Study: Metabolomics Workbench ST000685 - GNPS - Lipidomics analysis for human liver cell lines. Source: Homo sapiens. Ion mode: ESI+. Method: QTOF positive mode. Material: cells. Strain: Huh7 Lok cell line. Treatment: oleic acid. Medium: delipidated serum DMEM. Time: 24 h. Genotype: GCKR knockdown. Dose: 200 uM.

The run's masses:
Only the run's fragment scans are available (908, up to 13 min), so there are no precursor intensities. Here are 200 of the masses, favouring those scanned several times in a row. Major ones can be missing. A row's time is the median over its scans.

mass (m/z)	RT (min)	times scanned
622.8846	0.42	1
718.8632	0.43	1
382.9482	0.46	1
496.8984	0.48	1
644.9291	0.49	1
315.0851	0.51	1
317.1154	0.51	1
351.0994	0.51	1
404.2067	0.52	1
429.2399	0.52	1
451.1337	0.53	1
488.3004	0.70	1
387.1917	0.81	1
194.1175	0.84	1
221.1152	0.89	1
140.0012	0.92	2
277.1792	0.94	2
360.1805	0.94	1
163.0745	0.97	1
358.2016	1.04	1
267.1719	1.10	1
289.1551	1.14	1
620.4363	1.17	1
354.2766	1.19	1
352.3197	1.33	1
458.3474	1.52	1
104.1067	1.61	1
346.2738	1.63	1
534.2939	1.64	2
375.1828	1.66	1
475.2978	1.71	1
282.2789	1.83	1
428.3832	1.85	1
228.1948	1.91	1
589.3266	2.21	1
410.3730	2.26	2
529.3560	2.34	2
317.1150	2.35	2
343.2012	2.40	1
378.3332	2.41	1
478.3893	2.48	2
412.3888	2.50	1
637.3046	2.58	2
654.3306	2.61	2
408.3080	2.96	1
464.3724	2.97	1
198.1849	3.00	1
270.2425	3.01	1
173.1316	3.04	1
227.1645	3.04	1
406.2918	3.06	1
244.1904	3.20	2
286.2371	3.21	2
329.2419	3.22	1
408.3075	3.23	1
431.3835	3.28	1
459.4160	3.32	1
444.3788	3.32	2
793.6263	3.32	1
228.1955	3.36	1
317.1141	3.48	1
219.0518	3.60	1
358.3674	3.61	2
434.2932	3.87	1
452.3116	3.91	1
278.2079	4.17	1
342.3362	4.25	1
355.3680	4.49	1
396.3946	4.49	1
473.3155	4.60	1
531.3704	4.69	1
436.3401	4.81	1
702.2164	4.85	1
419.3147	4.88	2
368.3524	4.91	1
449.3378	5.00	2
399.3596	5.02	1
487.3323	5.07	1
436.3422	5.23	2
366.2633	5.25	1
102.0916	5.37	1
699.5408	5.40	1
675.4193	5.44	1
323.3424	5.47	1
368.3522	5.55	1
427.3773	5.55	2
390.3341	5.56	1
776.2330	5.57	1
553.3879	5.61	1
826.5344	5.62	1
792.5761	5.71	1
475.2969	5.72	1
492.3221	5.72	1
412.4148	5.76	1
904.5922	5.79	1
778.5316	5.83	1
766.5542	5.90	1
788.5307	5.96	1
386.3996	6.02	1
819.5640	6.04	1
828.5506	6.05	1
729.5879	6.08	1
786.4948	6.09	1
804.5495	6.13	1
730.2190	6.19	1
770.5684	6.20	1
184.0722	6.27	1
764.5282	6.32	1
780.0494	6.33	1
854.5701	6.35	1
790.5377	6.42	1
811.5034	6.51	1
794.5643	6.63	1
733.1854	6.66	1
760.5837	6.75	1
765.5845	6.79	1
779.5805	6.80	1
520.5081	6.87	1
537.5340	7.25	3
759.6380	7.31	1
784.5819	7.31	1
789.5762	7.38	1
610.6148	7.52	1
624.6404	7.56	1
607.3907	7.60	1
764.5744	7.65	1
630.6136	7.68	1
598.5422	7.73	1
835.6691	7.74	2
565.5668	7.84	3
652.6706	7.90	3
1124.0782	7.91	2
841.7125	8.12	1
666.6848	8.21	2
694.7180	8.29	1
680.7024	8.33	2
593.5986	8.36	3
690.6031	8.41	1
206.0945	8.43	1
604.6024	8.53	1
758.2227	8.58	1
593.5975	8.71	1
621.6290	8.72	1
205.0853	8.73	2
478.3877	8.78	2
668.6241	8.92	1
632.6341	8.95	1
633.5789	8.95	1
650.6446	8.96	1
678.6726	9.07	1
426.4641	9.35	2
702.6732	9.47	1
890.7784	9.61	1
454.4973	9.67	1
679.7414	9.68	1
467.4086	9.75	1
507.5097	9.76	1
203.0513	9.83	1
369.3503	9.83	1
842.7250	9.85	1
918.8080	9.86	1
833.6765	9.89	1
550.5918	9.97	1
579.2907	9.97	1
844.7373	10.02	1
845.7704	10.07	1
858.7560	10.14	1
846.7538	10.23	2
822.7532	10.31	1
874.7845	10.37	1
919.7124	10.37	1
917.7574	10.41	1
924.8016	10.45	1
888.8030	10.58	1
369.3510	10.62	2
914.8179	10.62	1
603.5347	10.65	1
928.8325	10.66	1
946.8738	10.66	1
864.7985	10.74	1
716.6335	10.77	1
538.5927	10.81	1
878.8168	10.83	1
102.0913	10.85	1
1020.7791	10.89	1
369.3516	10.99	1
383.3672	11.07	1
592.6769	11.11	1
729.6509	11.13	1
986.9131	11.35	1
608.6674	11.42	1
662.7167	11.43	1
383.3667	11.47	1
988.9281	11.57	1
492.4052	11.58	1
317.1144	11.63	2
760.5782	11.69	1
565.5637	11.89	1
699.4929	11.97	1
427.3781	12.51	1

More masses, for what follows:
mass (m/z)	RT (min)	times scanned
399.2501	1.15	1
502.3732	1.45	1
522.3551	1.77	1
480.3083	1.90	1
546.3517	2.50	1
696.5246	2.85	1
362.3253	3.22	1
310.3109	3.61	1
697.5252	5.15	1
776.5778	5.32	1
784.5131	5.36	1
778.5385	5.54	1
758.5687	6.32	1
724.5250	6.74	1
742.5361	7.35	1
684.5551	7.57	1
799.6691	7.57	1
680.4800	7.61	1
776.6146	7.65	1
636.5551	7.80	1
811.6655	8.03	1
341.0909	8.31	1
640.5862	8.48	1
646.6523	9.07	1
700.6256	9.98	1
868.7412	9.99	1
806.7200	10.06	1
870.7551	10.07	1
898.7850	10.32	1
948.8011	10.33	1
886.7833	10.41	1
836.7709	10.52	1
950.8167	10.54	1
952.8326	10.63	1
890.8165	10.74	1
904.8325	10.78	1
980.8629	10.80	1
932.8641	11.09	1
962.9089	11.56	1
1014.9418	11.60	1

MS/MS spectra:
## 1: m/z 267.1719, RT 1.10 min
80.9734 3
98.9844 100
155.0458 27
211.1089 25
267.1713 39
[M+H]+ of C12H27O4P: Tributyl phosphate, CCCCOP(=O)(OCCCC)OCCCC. Confidence 0.92. Likely class: Organic phosphoric acids and derivatives.
Possible structures for C12H27O4P [M+H]+ (probability): Tributyl phosphate, CCCCOP(=O)(OCCCC)OCCCC, p=0.92 | something else, p=0.08
Fragment ions: 98.9844 H4O4P+ | 155.0458 C4H12O4P+ | 211.1089 C8H20O4P+ (piece *OP(=O)(OCCCC)OCCCC) | 267.1713 C12H28O4P+ precursor

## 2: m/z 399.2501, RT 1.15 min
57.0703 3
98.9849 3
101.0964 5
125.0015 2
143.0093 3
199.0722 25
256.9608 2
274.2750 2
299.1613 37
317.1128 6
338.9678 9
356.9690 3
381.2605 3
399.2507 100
[M+H]+ of C18H39O7P; a weak lead is Tri(butoxyethyl)phosphate, CCCCOCCOP(=O)(OCCOCCCC)OCCOCCCC or something close to it. Confidence 0.57.
Possible structures for C18H39O7P [M+H]+ (probability): Tri(butoxyethyl)phosphate, CCCCOCCOP(=O)(OCCOCCCC)OCCOCCCC, p=0.12 | something else, p=0.88
Fragment ions: 57.0703 C4H9+ | 98.9849 H4O4P+ | 101.0964 C6H13O+ | 143.0093 C2H8O5P+ | 199.0722 C6H16O5P+ | 299.1613 C12H28O6P+ | 399.2507 C18H40O7P+ precursor

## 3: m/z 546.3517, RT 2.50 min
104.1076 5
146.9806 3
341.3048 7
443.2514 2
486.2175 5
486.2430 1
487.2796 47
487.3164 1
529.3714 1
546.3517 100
C26H54NO7P, seen as [M+Na]+: LPC 18:0. (lysophosphatidylcholine).
Fragment ions: 104.1076 C5H14NO+ | 146.9806 C2H5NaO4P+ | 341.3048 C21H41O3+ | 443.2514 C21H41NaO6P+ | 487.2796 C23H45NaO7P+ (loss of C3H9N) | 546.3517 C26H54NNaO7P+ precursor

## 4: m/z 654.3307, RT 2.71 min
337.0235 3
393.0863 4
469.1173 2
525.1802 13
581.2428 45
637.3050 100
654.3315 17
Tentatively CC(C)(C)c1ccc(OP2(=O)OCC3(CO2)COP(=O)(Oc2ccc(C(C)(C)C)cc2C(C)(C)C)OC3)c(C(C)(C)C)c1 (C33H50O8P2, [M+NH4]+). Confidence 0.63.
Possible structures for C33H50O8P2 [M+NH4]+ (probability): CC(C)(C)c1ccc(OP2(=O)OCC3(CO2)COP(=O)(Oc2ccc(C(C)(C)C)cc2C(C)(C)C)OC3)c(C(C)(C)C)c1, p=0.63 | something else, p=0.37
Fragment ions: 525.1802 C25H35O8P2+ | 581.2428 C29H43O8P2+ (loss of C4H11N) | 637.3050 C33H51O8P2+ (loss of NH3) | 654.3315 C33H54NO8P2+ precursor

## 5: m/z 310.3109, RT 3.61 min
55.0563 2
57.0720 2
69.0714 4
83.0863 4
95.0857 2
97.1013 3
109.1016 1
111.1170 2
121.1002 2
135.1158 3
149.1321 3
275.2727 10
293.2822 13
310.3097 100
Tentatively the lipid FA 20:1 amide (C20H39NO, [M+H]+). Confidence 0.50.
Fragment ions: 83.0863 C6H11+ | 95.0857 C7H11+ | 97.1013 C7H13+ | 109.1016 C8H13+ | 111.1170 C8H15+ | 121.1002 C9H13+ | 135.1158 C10H15+ | 149.1321 C11H17+ | 275.2727 C20H35+ (loss of H2O + NH3) | 293.2822 C20H37O+ (loss of NH3) | 310.3097 C20H40NO+ precursor

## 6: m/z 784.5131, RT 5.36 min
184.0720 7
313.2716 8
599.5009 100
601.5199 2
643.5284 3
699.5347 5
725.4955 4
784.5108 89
Lipid: PS 36:4 (C42H74NO10P, [M+H]+).
Fragment ions: 313.2716 C19H37O3+ | 599.5009 C39H67O4+ | 784.5108 C42H75NO10P+ precursor

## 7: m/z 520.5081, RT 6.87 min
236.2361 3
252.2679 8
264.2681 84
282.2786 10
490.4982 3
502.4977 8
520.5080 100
ceramide; Cer 18:1;O2/16:0; C34H67NO3; [M+H-H2O]+.
Fragment ions: 252.2679 C17H34N+ | 264.2681 C18H34N+ | 282.2786 C18H36NO+ | 502.4977 C34H64NO+ (loss of H2O) | 520.5080 C34H66NO2+ precursor

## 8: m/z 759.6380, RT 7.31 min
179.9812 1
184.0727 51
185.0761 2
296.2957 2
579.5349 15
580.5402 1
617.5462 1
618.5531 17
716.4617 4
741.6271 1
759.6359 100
[M+H]+ of SM 38:1;O2, C43H87N2O6P (rule-based lipid annotation).
Fragment ions: 184.0727 C5H15NO4P+ | 759.6359 C43H88N2O6P+ precursor

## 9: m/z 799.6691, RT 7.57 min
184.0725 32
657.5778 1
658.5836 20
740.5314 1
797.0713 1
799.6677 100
SM 41:2;O2, C46H91N2O6P, [M+H]+; sphingomyelin by its class-specific fragments. Only the total of carbons and double bonds is known.
Fragment ions: 184.0725 C5H15NO4P+ | 799.6677 C46H92N2O6P+ precursor

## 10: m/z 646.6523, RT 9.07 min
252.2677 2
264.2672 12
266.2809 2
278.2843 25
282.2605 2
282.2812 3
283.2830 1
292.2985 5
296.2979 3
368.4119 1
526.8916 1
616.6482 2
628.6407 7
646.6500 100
Lipid: Cer 43:1;O2 (C43H85NO3, [M+H-H2O]+).
Fragment ions: 252.2677 C17H34N+ | 264.2672 C18H34N+ | 278.2843 C19H36N+ | 292.2985 C20H38N+ | 628.6407 C43H82NO+ (loss of H2O) | 646.6500 C43H84NO2+ precursor

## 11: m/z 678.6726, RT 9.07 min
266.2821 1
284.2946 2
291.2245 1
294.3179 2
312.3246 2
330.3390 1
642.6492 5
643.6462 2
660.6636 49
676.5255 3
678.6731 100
Tentatively the lipid Cer 44:1;O2 (C44H87NO3, [M+H]+). Confidence 0.58.
Fragment ions: 312.3246 C20H42NO+ | 642.6492 C44H84NO+ (loss of 2 H2O) | 660.6636 C44H86NO2+ (loss of H2O) | 678.6731 C44H88NO3+ precursor

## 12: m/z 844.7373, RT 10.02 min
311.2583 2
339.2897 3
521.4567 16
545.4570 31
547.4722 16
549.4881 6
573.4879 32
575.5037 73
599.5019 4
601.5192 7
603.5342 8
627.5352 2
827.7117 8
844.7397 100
Lipid: TG 50:4 (C53H94O6, [M+NH4]+).
Fragment ions: 339.2897 C21H39O3+ | 521.4567 C33H61O4+ | 545.4570 C35H61O4+ | 547.4722 C35H63O4+ | 549.4881 C35H65O4+ | 573.4879 C37H65O4+ | 575.5037 C37H67O4+ | 599.5019 C39H67O4+ | 601.5192 C39H69O4+ | 603.5342 C39H71O4+ | 827.7117 C53H95O6+ (loss of NH3) | 844.7397 C53H98NO6+ precursor

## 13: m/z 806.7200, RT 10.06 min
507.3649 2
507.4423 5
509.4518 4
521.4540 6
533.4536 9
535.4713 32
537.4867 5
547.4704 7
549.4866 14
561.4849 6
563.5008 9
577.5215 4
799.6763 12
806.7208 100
Level 3: TG 47:2 | C50H92O6 | [M+NH4]+.
Fragment ions: 507.4423 C32H59O4+ | 509.4518 C32H61O4+ | 521.4540 C33H61O4+ | 533.4536 C34H61O4+ | 535.4713 C34H63O4+ | 537.4867 C34H65O4+ | 547.4704 C35H63O4+ | 549.4866 C35H65O4+ | 561.4849 C36H65O4+ | 563.5008 C36H67O4+ | 577.5215 C37H69O4+ | 806.7208 C50H96NO6+ precursor

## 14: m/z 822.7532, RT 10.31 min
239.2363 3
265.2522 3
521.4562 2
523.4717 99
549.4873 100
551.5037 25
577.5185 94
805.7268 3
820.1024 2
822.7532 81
triacylglycerol; TG 48:1; C51H96O6; [M+NH4]+.
Fragment ions: 523.4717 C33H63O4+ | 549.4873 C35H65O4+ | 551.5037 C35H67O4+ | 577.5185 C37H69O4+ | 822.7532 C51H100NO6+ precursor

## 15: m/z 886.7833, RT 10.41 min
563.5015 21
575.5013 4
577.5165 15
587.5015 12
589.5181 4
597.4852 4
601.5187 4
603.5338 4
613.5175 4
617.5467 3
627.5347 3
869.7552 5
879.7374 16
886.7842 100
Lipid: TG 53:4 (C56H100O6, [M+NH4]+).
Fragment ions: 563.5015 C36H67O4+ | 575.5013 C37H67O4+ | 577.5165 C37H69O4+ | 587.5015 C38H67O4+ | 589.5181 C38H69O4+ | 601.5187 C39H69O4+ | 603.5338 C39H71O4+ | 613.5175 C40H69O4+ | 617.5467 C40H73O4+ | 627.5347 C41H71O4+ | 869.7552 C56H101O6+ (loss of NH3) | 886.7842 C56H104NO6+ precursor

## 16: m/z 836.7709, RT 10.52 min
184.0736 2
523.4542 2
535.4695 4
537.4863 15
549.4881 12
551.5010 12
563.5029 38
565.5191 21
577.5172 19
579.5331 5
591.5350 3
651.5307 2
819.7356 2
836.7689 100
Level 3: TG 49:1 | C52H98O6 | [M+NH4]+.
Fragment ions: 535.4695 C34H63O4+ | 537.4863 C34H65O4+ | 549.4881 C35H65O4+ | 551.5010 C35H67O4+ | 563.5029 C36H67O4+ | 565.5191 C36H69O4+ | 577.5172 C37H69O4+ | 579.5331 C37H71O4+ | 591.5350 C38H71O4+ | 836.7689 C52H102NO6+ precursor

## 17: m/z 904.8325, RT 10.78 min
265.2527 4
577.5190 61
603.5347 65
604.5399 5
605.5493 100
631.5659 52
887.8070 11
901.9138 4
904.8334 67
Level 3: TG 54:2 | C57H106O6 | [M+NH4]+.
Fragment ions: 265.2527 C18H33O+ | 577.5190 C37H69O4+ | 603.5347 C39H71O4+ | 605.5493 C39H73O4+ | 631.5659 C41H75O4+ | 887.8070 C57H107O6+ (loss of NH3) | 904.8334 C57H110NO6+ precursor

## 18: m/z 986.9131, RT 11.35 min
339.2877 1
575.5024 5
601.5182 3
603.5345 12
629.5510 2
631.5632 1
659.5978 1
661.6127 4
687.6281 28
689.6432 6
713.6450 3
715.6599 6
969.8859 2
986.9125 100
[M+NH4]+ of TG 60:3, C63H116O6 (rule-based lipid annotation).
Fragment ions: 575.5024 C37H67O4+ | 601.5182 C39H69O4+ | 603.5345 C39H71O4+ | 629.5510 C41H73O4+ | 631.5632 C41H75O4+ | 659.5978 C43H79O4+ | 661.6127 C43H81O4+ | 687.6281 C45H83O4+ | 689.6432 C45H85O4+ | 713.6450 C47H85O4+ | 715.6599 C47H87O4+ | 969.8859 C63H117O6+ (loss of NH3) | 986.9125 C63H120NO6+ precursor

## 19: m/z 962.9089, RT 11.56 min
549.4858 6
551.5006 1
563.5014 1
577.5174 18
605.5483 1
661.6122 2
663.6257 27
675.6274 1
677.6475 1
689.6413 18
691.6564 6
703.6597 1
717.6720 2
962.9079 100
Lipid: TG 58:1 (C61H116O6, [M+NH4]+).
Fragment ions: 549.4858 C35H65O4+ | 577.5174 C37H69O4+ | 661.6122 C43H81O4+ | 663.6257 C43H83O4+ | 677.6475 C44H85O4+ | 689.6413 C45H85O4+ | 691.6564 C45H87O4+ | 717.6720 C47H89O4+ | 962.9079 C61H120NO6+ precursor

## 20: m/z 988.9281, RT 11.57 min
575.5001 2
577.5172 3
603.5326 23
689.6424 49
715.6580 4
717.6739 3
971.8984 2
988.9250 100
[M+NH4]+ of TG 60:2, C63H118O6 (rule-based lipid annotation).
Fragment ions: 575.5001 C37H67O4+ | 577.5172 C37H69O4+ | 603.5326 C39H71O4+ | 689.6424 C45H85O4+ | 715.6580 C47H87O4+ | 717.6739 C47H89O4+ | 988.9250 C63H122NO6+ precursor

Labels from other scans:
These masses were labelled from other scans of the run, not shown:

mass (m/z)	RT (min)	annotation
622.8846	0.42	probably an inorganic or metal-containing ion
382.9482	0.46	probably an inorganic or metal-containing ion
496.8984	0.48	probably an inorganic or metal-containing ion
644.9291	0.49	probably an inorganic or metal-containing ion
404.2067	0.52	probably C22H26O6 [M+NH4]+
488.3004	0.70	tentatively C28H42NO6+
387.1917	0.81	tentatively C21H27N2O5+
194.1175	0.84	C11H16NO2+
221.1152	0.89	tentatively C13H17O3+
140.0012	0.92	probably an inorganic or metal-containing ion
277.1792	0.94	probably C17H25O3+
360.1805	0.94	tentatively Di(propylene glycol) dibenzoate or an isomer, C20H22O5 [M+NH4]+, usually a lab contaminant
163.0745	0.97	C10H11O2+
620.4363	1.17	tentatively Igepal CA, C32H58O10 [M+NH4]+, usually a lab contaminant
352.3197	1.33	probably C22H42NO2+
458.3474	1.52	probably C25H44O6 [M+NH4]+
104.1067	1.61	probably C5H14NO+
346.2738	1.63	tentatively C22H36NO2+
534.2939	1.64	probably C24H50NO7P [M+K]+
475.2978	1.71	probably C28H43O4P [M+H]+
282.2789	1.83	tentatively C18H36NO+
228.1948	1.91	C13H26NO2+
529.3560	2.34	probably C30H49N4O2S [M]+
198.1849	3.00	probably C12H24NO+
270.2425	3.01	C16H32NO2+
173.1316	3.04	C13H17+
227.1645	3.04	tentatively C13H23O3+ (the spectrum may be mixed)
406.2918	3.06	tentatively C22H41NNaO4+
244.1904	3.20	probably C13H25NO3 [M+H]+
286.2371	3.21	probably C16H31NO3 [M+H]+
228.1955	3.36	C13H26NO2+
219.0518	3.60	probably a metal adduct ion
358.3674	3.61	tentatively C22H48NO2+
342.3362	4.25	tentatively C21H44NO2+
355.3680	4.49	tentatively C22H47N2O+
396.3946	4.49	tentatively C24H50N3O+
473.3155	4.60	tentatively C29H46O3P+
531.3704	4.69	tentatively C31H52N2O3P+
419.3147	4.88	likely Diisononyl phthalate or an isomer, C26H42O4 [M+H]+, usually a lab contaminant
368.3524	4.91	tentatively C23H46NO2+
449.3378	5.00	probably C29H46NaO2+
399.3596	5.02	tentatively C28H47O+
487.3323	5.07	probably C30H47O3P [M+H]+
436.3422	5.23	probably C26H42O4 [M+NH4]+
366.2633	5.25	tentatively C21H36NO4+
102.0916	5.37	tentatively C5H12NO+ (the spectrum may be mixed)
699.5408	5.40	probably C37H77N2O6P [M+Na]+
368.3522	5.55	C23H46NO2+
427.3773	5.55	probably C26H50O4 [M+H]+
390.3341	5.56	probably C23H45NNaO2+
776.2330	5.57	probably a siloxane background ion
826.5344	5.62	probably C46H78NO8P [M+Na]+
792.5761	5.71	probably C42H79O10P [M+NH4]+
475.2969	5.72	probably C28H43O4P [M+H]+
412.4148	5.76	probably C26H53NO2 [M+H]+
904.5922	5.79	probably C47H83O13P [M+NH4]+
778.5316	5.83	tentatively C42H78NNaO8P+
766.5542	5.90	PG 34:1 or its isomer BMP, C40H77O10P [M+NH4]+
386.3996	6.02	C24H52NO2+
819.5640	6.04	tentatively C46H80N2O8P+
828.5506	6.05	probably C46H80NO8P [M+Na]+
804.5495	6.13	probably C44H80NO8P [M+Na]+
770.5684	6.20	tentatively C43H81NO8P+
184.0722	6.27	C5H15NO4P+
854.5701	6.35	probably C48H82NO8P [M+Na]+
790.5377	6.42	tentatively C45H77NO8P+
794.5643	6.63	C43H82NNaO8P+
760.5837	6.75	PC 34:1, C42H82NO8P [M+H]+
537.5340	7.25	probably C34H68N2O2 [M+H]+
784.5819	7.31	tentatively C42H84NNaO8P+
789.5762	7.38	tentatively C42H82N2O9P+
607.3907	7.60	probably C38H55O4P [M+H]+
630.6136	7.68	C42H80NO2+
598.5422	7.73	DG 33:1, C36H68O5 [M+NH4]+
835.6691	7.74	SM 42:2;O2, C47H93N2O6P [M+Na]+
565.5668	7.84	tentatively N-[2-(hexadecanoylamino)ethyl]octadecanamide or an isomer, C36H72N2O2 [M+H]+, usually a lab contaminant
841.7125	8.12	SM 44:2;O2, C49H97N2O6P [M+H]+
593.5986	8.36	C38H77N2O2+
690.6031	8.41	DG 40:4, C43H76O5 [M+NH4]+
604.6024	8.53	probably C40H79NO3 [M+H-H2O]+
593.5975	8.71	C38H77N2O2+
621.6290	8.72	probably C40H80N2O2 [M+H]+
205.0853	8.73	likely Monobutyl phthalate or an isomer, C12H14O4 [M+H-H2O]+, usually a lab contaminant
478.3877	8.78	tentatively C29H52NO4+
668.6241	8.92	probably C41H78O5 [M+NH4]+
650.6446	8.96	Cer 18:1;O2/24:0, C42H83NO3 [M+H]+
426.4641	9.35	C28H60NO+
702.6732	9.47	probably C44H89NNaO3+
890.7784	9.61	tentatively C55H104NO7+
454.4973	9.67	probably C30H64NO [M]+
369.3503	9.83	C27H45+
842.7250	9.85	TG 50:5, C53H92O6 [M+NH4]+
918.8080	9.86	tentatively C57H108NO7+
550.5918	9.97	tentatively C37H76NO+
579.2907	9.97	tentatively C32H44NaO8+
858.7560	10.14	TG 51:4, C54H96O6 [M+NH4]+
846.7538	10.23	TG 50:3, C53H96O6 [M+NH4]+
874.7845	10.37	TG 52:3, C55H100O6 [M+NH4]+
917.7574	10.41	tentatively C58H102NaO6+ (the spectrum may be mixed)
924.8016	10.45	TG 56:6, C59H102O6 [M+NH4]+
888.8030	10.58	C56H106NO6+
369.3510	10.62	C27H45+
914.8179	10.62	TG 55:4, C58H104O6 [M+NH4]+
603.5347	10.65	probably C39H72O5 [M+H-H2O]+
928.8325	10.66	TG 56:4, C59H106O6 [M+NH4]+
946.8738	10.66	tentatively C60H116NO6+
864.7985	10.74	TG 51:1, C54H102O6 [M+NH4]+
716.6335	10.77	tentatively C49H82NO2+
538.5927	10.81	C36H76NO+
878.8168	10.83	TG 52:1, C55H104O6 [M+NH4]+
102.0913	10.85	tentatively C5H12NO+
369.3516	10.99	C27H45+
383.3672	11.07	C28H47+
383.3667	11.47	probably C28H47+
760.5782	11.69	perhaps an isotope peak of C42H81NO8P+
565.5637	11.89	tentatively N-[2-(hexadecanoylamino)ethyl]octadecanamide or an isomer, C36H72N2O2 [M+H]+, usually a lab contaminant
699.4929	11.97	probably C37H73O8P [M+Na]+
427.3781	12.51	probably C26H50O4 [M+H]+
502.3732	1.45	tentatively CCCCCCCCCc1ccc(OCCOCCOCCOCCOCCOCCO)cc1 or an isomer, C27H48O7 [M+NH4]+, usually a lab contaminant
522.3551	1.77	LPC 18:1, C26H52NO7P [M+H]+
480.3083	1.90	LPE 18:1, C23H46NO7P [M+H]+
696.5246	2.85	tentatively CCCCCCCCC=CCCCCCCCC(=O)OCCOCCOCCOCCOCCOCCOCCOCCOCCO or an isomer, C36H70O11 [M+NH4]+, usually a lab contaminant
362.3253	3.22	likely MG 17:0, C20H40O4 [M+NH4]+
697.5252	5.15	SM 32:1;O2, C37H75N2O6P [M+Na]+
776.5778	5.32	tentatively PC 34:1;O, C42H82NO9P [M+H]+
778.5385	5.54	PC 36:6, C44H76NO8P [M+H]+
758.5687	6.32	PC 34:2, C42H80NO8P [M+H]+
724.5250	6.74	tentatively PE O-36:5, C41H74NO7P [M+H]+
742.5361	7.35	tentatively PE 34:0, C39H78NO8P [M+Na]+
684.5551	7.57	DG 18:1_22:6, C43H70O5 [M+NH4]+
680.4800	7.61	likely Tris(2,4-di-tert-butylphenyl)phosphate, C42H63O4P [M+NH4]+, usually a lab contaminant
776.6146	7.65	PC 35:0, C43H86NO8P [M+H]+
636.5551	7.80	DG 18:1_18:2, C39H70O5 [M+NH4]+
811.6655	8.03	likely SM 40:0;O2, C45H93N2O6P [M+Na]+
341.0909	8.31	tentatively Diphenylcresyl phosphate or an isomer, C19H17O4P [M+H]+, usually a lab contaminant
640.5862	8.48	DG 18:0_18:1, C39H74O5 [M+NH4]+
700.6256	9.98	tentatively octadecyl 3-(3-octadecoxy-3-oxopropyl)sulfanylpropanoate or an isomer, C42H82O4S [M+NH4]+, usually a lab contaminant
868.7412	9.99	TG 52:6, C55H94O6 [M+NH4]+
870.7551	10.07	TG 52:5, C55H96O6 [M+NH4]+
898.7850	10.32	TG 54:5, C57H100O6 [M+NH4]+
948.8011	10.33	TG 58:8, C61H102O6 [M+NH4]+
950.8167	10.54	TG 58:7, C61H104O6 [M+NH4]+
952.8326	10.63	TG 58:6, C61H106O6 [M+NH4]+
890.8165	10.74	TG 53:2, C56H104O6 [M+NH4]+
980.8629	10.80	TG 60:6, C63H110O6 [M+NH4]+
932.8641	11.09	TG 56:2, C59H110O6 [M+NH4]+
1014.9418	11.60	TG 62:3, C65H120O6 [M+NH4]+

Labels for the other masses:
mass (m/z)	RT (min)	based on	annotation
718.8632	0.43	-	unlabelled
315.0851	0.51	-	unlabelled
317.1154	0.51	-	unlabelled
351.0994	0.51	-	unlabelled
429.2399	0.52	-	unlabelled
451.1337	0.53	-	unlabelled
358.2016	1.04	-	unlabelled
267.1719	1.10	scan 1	Tributyl phosphate, C12H27O4P [M+H]+, usually a lab contaminant
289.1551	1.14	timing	probably [M+Na]+ of the molecule that gives 267.1719 (Tributyl phosphate), usually a lab contaminant
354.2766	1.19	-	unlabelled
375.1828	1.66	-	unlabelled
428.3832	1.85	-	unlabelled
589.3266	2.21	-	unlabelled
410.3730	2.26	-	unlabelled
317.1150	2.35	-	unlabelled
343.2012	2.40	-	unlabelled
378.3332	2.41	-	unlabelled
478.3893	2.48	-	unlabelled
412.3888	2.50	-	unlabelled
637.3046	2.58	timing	probably [M+H]+ of the molecule that gives 654.3306 (C33H50O8P2), usually a lab contaminant
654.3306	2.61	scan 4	tentatively CC(C)(C)c1ccc(OP2(=O)OCC3(CO2)COP(=O)(Oc2ccc(C(C)(C)C)cc2C(C)(C)C)OC3)c(C(C)(C)C)c1, C33H50O8P2 [M+NH4]+, usually a lab contaminant
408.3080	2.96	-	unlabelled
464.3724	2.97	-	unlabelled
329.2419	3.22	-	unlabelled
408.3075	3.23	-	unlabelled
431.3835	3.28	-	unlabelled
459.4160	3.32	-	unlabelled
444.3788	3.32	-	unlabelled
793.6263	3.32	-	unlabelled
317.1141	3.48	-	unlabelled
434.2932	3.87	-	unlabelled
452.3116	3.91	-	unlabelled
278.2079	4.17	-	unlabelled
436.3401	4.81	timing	probably [M+NH4]+ of the molecule that gives 419.3147 (likely Diisononyl phthalate or an isomer), usually a lab contaminant
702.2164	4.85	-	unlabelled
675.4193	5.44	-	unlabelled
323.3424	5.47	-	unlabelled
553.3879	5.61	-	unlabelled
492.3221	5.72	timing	probably [M+NH4]+ of the molecule that gives 475.2969 (C28H43O4P)
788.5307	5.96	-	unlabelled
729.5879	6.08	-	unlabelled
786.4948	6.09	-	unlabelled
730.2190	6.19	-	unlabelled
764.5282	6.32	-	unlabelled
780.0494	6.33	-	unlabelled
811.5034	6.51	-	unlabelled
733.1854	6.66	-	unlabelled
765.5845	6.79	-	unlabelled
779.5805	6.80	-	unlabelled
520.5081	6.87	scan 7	Cer 18:1;O2/16:0, C34H67NO3 [M+H-H2O]+
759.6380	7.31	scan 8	SM 38:1;O2, C43H87N2O6P [M+H]+
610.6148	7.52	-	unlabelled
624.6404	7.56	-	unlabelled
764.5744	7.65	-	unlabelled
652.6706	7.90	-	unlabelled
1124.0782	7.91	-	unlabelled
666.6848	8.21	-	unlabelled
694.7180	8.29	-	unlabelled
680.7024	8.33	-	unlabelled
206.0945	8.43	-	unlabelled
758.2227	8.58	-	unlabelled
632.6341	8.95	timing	probably [M+H-H2O]+ of the molecule that gives 650.6446 (Cer 18:1;O2/24:0)
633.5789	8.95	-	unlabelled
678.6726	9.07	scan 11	tentatively Cer 44:1;O2, C44H87NO3 [M+H]+
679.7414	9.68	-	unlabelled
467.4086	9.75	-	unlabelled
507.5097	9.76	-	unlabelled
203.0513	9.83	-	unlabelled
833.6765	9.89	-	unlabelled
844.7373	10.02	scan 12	TG 50:4, C53H94O6 [M+NH4]+
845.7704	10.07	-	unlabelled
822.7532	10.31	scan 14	TG 48:1, C51H96O6 [M+NH4]+
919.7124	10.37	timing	probably [M+K]+ of the molecule that gives 898.7850 (TG 54:5)
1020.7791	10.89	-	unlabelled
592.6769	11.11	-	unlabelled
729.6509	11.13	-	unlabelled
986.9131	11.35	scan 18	TG 60:3, C63H116O6 [M+NH4]+
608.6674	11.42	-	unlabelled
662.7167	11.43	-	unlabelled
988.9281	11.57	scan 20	TG 60:2, C63H118O6 [M+NH4]+
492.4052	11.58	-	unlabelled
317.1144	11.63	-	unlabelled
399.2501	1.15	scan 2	tentatively Tri(butoxyethyl)phosphate or an isomer, C18H39O7P [M+H]+, usually a lab contaminant
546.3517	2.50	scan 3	putatively LPC 18:0, C26H54NO7P [M+Na]+
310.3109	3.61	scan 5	tentatively FA 20:1 amide, C20H39NO [M+H]+, usually a lab contaminant
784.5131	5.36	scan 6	PS 36:4, C42H74NO10P [M+H]+
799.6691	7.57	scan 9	SM 41:2;O2, C46H91N2O6P [M+H]+
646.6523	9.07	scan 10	Cer 43:1;O2, C43H85NO3 [M+H-H2O]+
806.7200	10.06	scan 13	TG 47:2, C50H92O6 [M+NH4]+
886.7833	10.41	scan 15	TG 53:4, C56H100O6 [M+NH4]+
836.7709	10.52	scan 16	TG 49:1, C52H98O6 [M+NH4]+
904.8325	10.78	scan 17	TG 54:2, C57H106O6 [M+NH4]+
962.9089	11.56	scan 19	TG 58:1, C61H116O6 [M+NH4]+

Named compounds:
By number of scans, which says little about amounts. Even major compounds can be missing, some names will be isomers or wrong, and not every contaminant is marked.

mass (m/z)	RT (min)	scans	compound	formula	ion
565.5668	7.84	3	tentatively N-[2-(hexadecanoylamino)ethyl]octadecanamide or an isomer, usually a lab contaminant	C36H72N2O2	[M+H]+
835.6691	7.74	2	SM 42:2;O2	C47H93N2O6P	[M+Na]+
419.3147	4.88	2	likely Diisononyl phthalate or an isomer, usually a lab contaminant	C26H42O4	[M+H]+
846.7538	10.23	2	TG 50:3	C53H96O6	[M+NH4]+
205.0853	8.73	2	likely Monobutyl phthalate or an isomer, usually a lab contaminant	C12H14O4	[M+H-H2O]+
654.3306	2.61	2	tentatively CC(C)(C)c1ccc(OP2(=O)OCC3(CO2)COP(=O)(Oc2ccc(C(C)(C)C)cc2C(C)(C)C)OC3)c(C(C)(C)C)c1, usually a lab contaminant	C33H50O8P2	[M+NH4]+
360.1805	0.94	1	tentatively Di(propylene glycol) dibenzoate or an isomer, usually a lab contaminant	C20H22O5	[M+NH4]+
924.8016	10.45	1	TG 56:6	C59H102O6	[M+NH4]+
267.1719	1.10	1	Tributyl phosphate, usually a lab contaminant	C12H27O4P	[M+H]+
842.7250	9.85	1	TG 50:5	C53H92O6	[M+NH4]+
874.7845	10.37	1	TG 52:3	C55H100O6	[M+NH4]+
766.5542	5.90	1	PG 34:1 or its isomer BMP	C40H77O10P	[M+NH4]+
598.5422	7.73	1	DG 33:1	C36H68O5	[M+NH4]+
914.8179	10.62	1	TG 55:4	C58H104O6	[M+NH4]+
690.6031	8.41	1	DG 40:4	C43H76O5	[M+NH4]+
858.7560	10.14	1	TG 51:4	C54H96O6	[M+NH4]+
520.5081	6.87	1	Cer 18:1;O2/16:0	C34H67NO3	[M+H-H2O]+
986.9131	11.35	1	TG 60:3	C63H116O6	[M+NH4]+
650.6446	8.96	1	Cer 18:1;O2/24:0	C42H83NO3	[M+H]+
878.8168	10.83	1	TG 52:1	C55H104O6	[M+NH4]+
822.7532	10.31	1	TG 48:1	C51H96O6	[M+NH4]+
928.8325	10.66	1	TG 56:4	C59H106O6	[M+NH4]+
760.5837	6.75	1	PC 34:1	C42H82NO8P	[M+H]+
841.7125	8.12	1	SM 44:2;O2	C49H97N2O6P	[M+H]+
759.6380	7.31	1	SM 38:1;O2	C43H87N2O6P	[M+H]+
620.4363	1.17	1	tentatively Igepal CA, usually a lab contaminant	C32H58O10	[M+NH4]+
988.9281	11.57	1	TG 60:2	C63H118O6	[M+NH4]+
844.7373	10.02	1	TG 50:4	C53H94O6	[M+NH4]+
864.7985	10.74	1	TG 51:1	C54H102O6	[M+NH4]+
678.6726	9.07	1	tentatively Cer 44:1;O2	C44H87NO3	[M+H]+
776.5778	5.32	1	tentatively PC 34:1;O	C42H82NO9P	[M+H]+
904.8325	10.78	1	TG 54:2	C57H106O6	[M+NH4]+
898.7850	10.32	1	TG 54:5	C57H100O6	[M+NH4]+
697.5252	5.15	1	SM 32:1;O2	C37H75N2O6P	[M+Na]+
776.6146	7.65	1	PC 35:0	C43H86NO8P	[M+H]+
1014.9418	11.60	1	TG 62:3	C65H120O6	[M+NH4]+
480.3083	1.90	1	LPE 18:1	C23H46NO7P	[M+H]+
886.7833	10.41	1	TG 53:4	C56H100O6	[M+NH4]+
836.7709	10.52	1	TG 49:1	C52H98O6	[M+NH4]+
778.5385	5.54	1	PC 36:6	C44H76NO8P	[M+H]+
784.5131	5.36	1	PS 36:4	C42H74NO10P	[M+H]+
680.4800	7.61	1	likely Tris(2,4-di-tert-butylphenyl)phosphate, usually a lab contaminant	C42H63O4P	[M+NH4]+
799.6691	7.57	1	SM 41:2;O2	C46H91N2O6P	[M+H]+
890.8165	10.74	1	TG 53:2	C56H104O6	[M+NH4]+
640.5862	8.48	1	DG 18:0_18:1	C39H74O5	[M+NH4]+
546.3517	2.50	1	putatively LPC 18:0	C26H54NO7P	[M+Na]+
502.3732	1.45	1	tentatively CCCCCCCCCc1ccc(OCCOCCOCCOCCOCCOCCO)cc1 or an isomer, usually a lab contaminant	C27H48O7	[M+NH4]+
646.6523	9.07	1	Cer 43:1;O2	C43H85NO3	[M+H-H2O]+
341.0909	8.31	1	tentatively Diphenylcresyl phosphate or an isomer, usually a lab contaminant	C19H17O4P	[M+H]+
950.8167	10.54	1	TG 58:7	C61H104O6	[M+NH4]+
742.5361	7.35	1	tentatively PE 34:0	C39H78NO8P	[M+Na]+
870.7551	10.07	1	TG 52:5	C55H96O6	[M+NH4]+
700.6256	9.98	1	tentatively octadecyl 3-(3-octadecoxy-3-oxopropyl)sulfanylpropanoate or an isomer, usually a lab contaminant	C42H82O4S	[M+NH4]+
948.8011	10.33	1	TG 58:8	C61H102O6	[M+NH4]+
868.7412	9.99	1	TG 52:6	C55H94O6	[M+NH4]+
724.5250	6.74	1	tentatively PE O-36:5	C41H74NO7P	[M+H]+
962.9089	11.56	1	TG 58:1	C61H116O6	[M+NH4]+
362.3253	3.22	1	likely MG 17:0	C20H40O4	[M+NH4]+
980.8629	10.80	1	TG 60:6	C63H110O6	[M+NH4]+
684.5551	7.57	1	DG 18:1_22:6	C43H70O5	[M+NH4]+
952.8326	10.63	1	TG 58:6	C61H106O6	[M+NH4]+
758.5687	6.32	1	PC 34:2	C42H80NO8P	[M+H]+
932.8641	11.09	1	TG 56:2	C59H110O6	[M+NH4]+
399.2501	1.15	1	tentatively Tri(butoxyethyl)phosphate or an isomer, usually a lab contaminant	C18H39O7P	[M+H]+
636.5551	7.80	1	DG 18:1_18:2	C39H70O5	[M+NH4]+
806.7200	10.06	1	TG 47:2	C50H92O6	[M+NH4]+
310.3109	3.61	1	tentatively FA 20:1 amide, usually a lab contaminant	C20H39NO	[M+H]+
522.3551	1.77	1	LPC 18:1	C26H52NO7P	[M+H]+
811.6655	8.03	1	likely SM 40:0;O2	C45H93N2O6P	[M+Na]+
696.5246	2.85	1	tentatively CCCCCCCCC=CCCCCCCCC(=O)OCCOCCOCCOCCOCCOCCOCCOCCOCCO or an isomer, usually a lab contaminant	C36H70O11	[M+NH4]+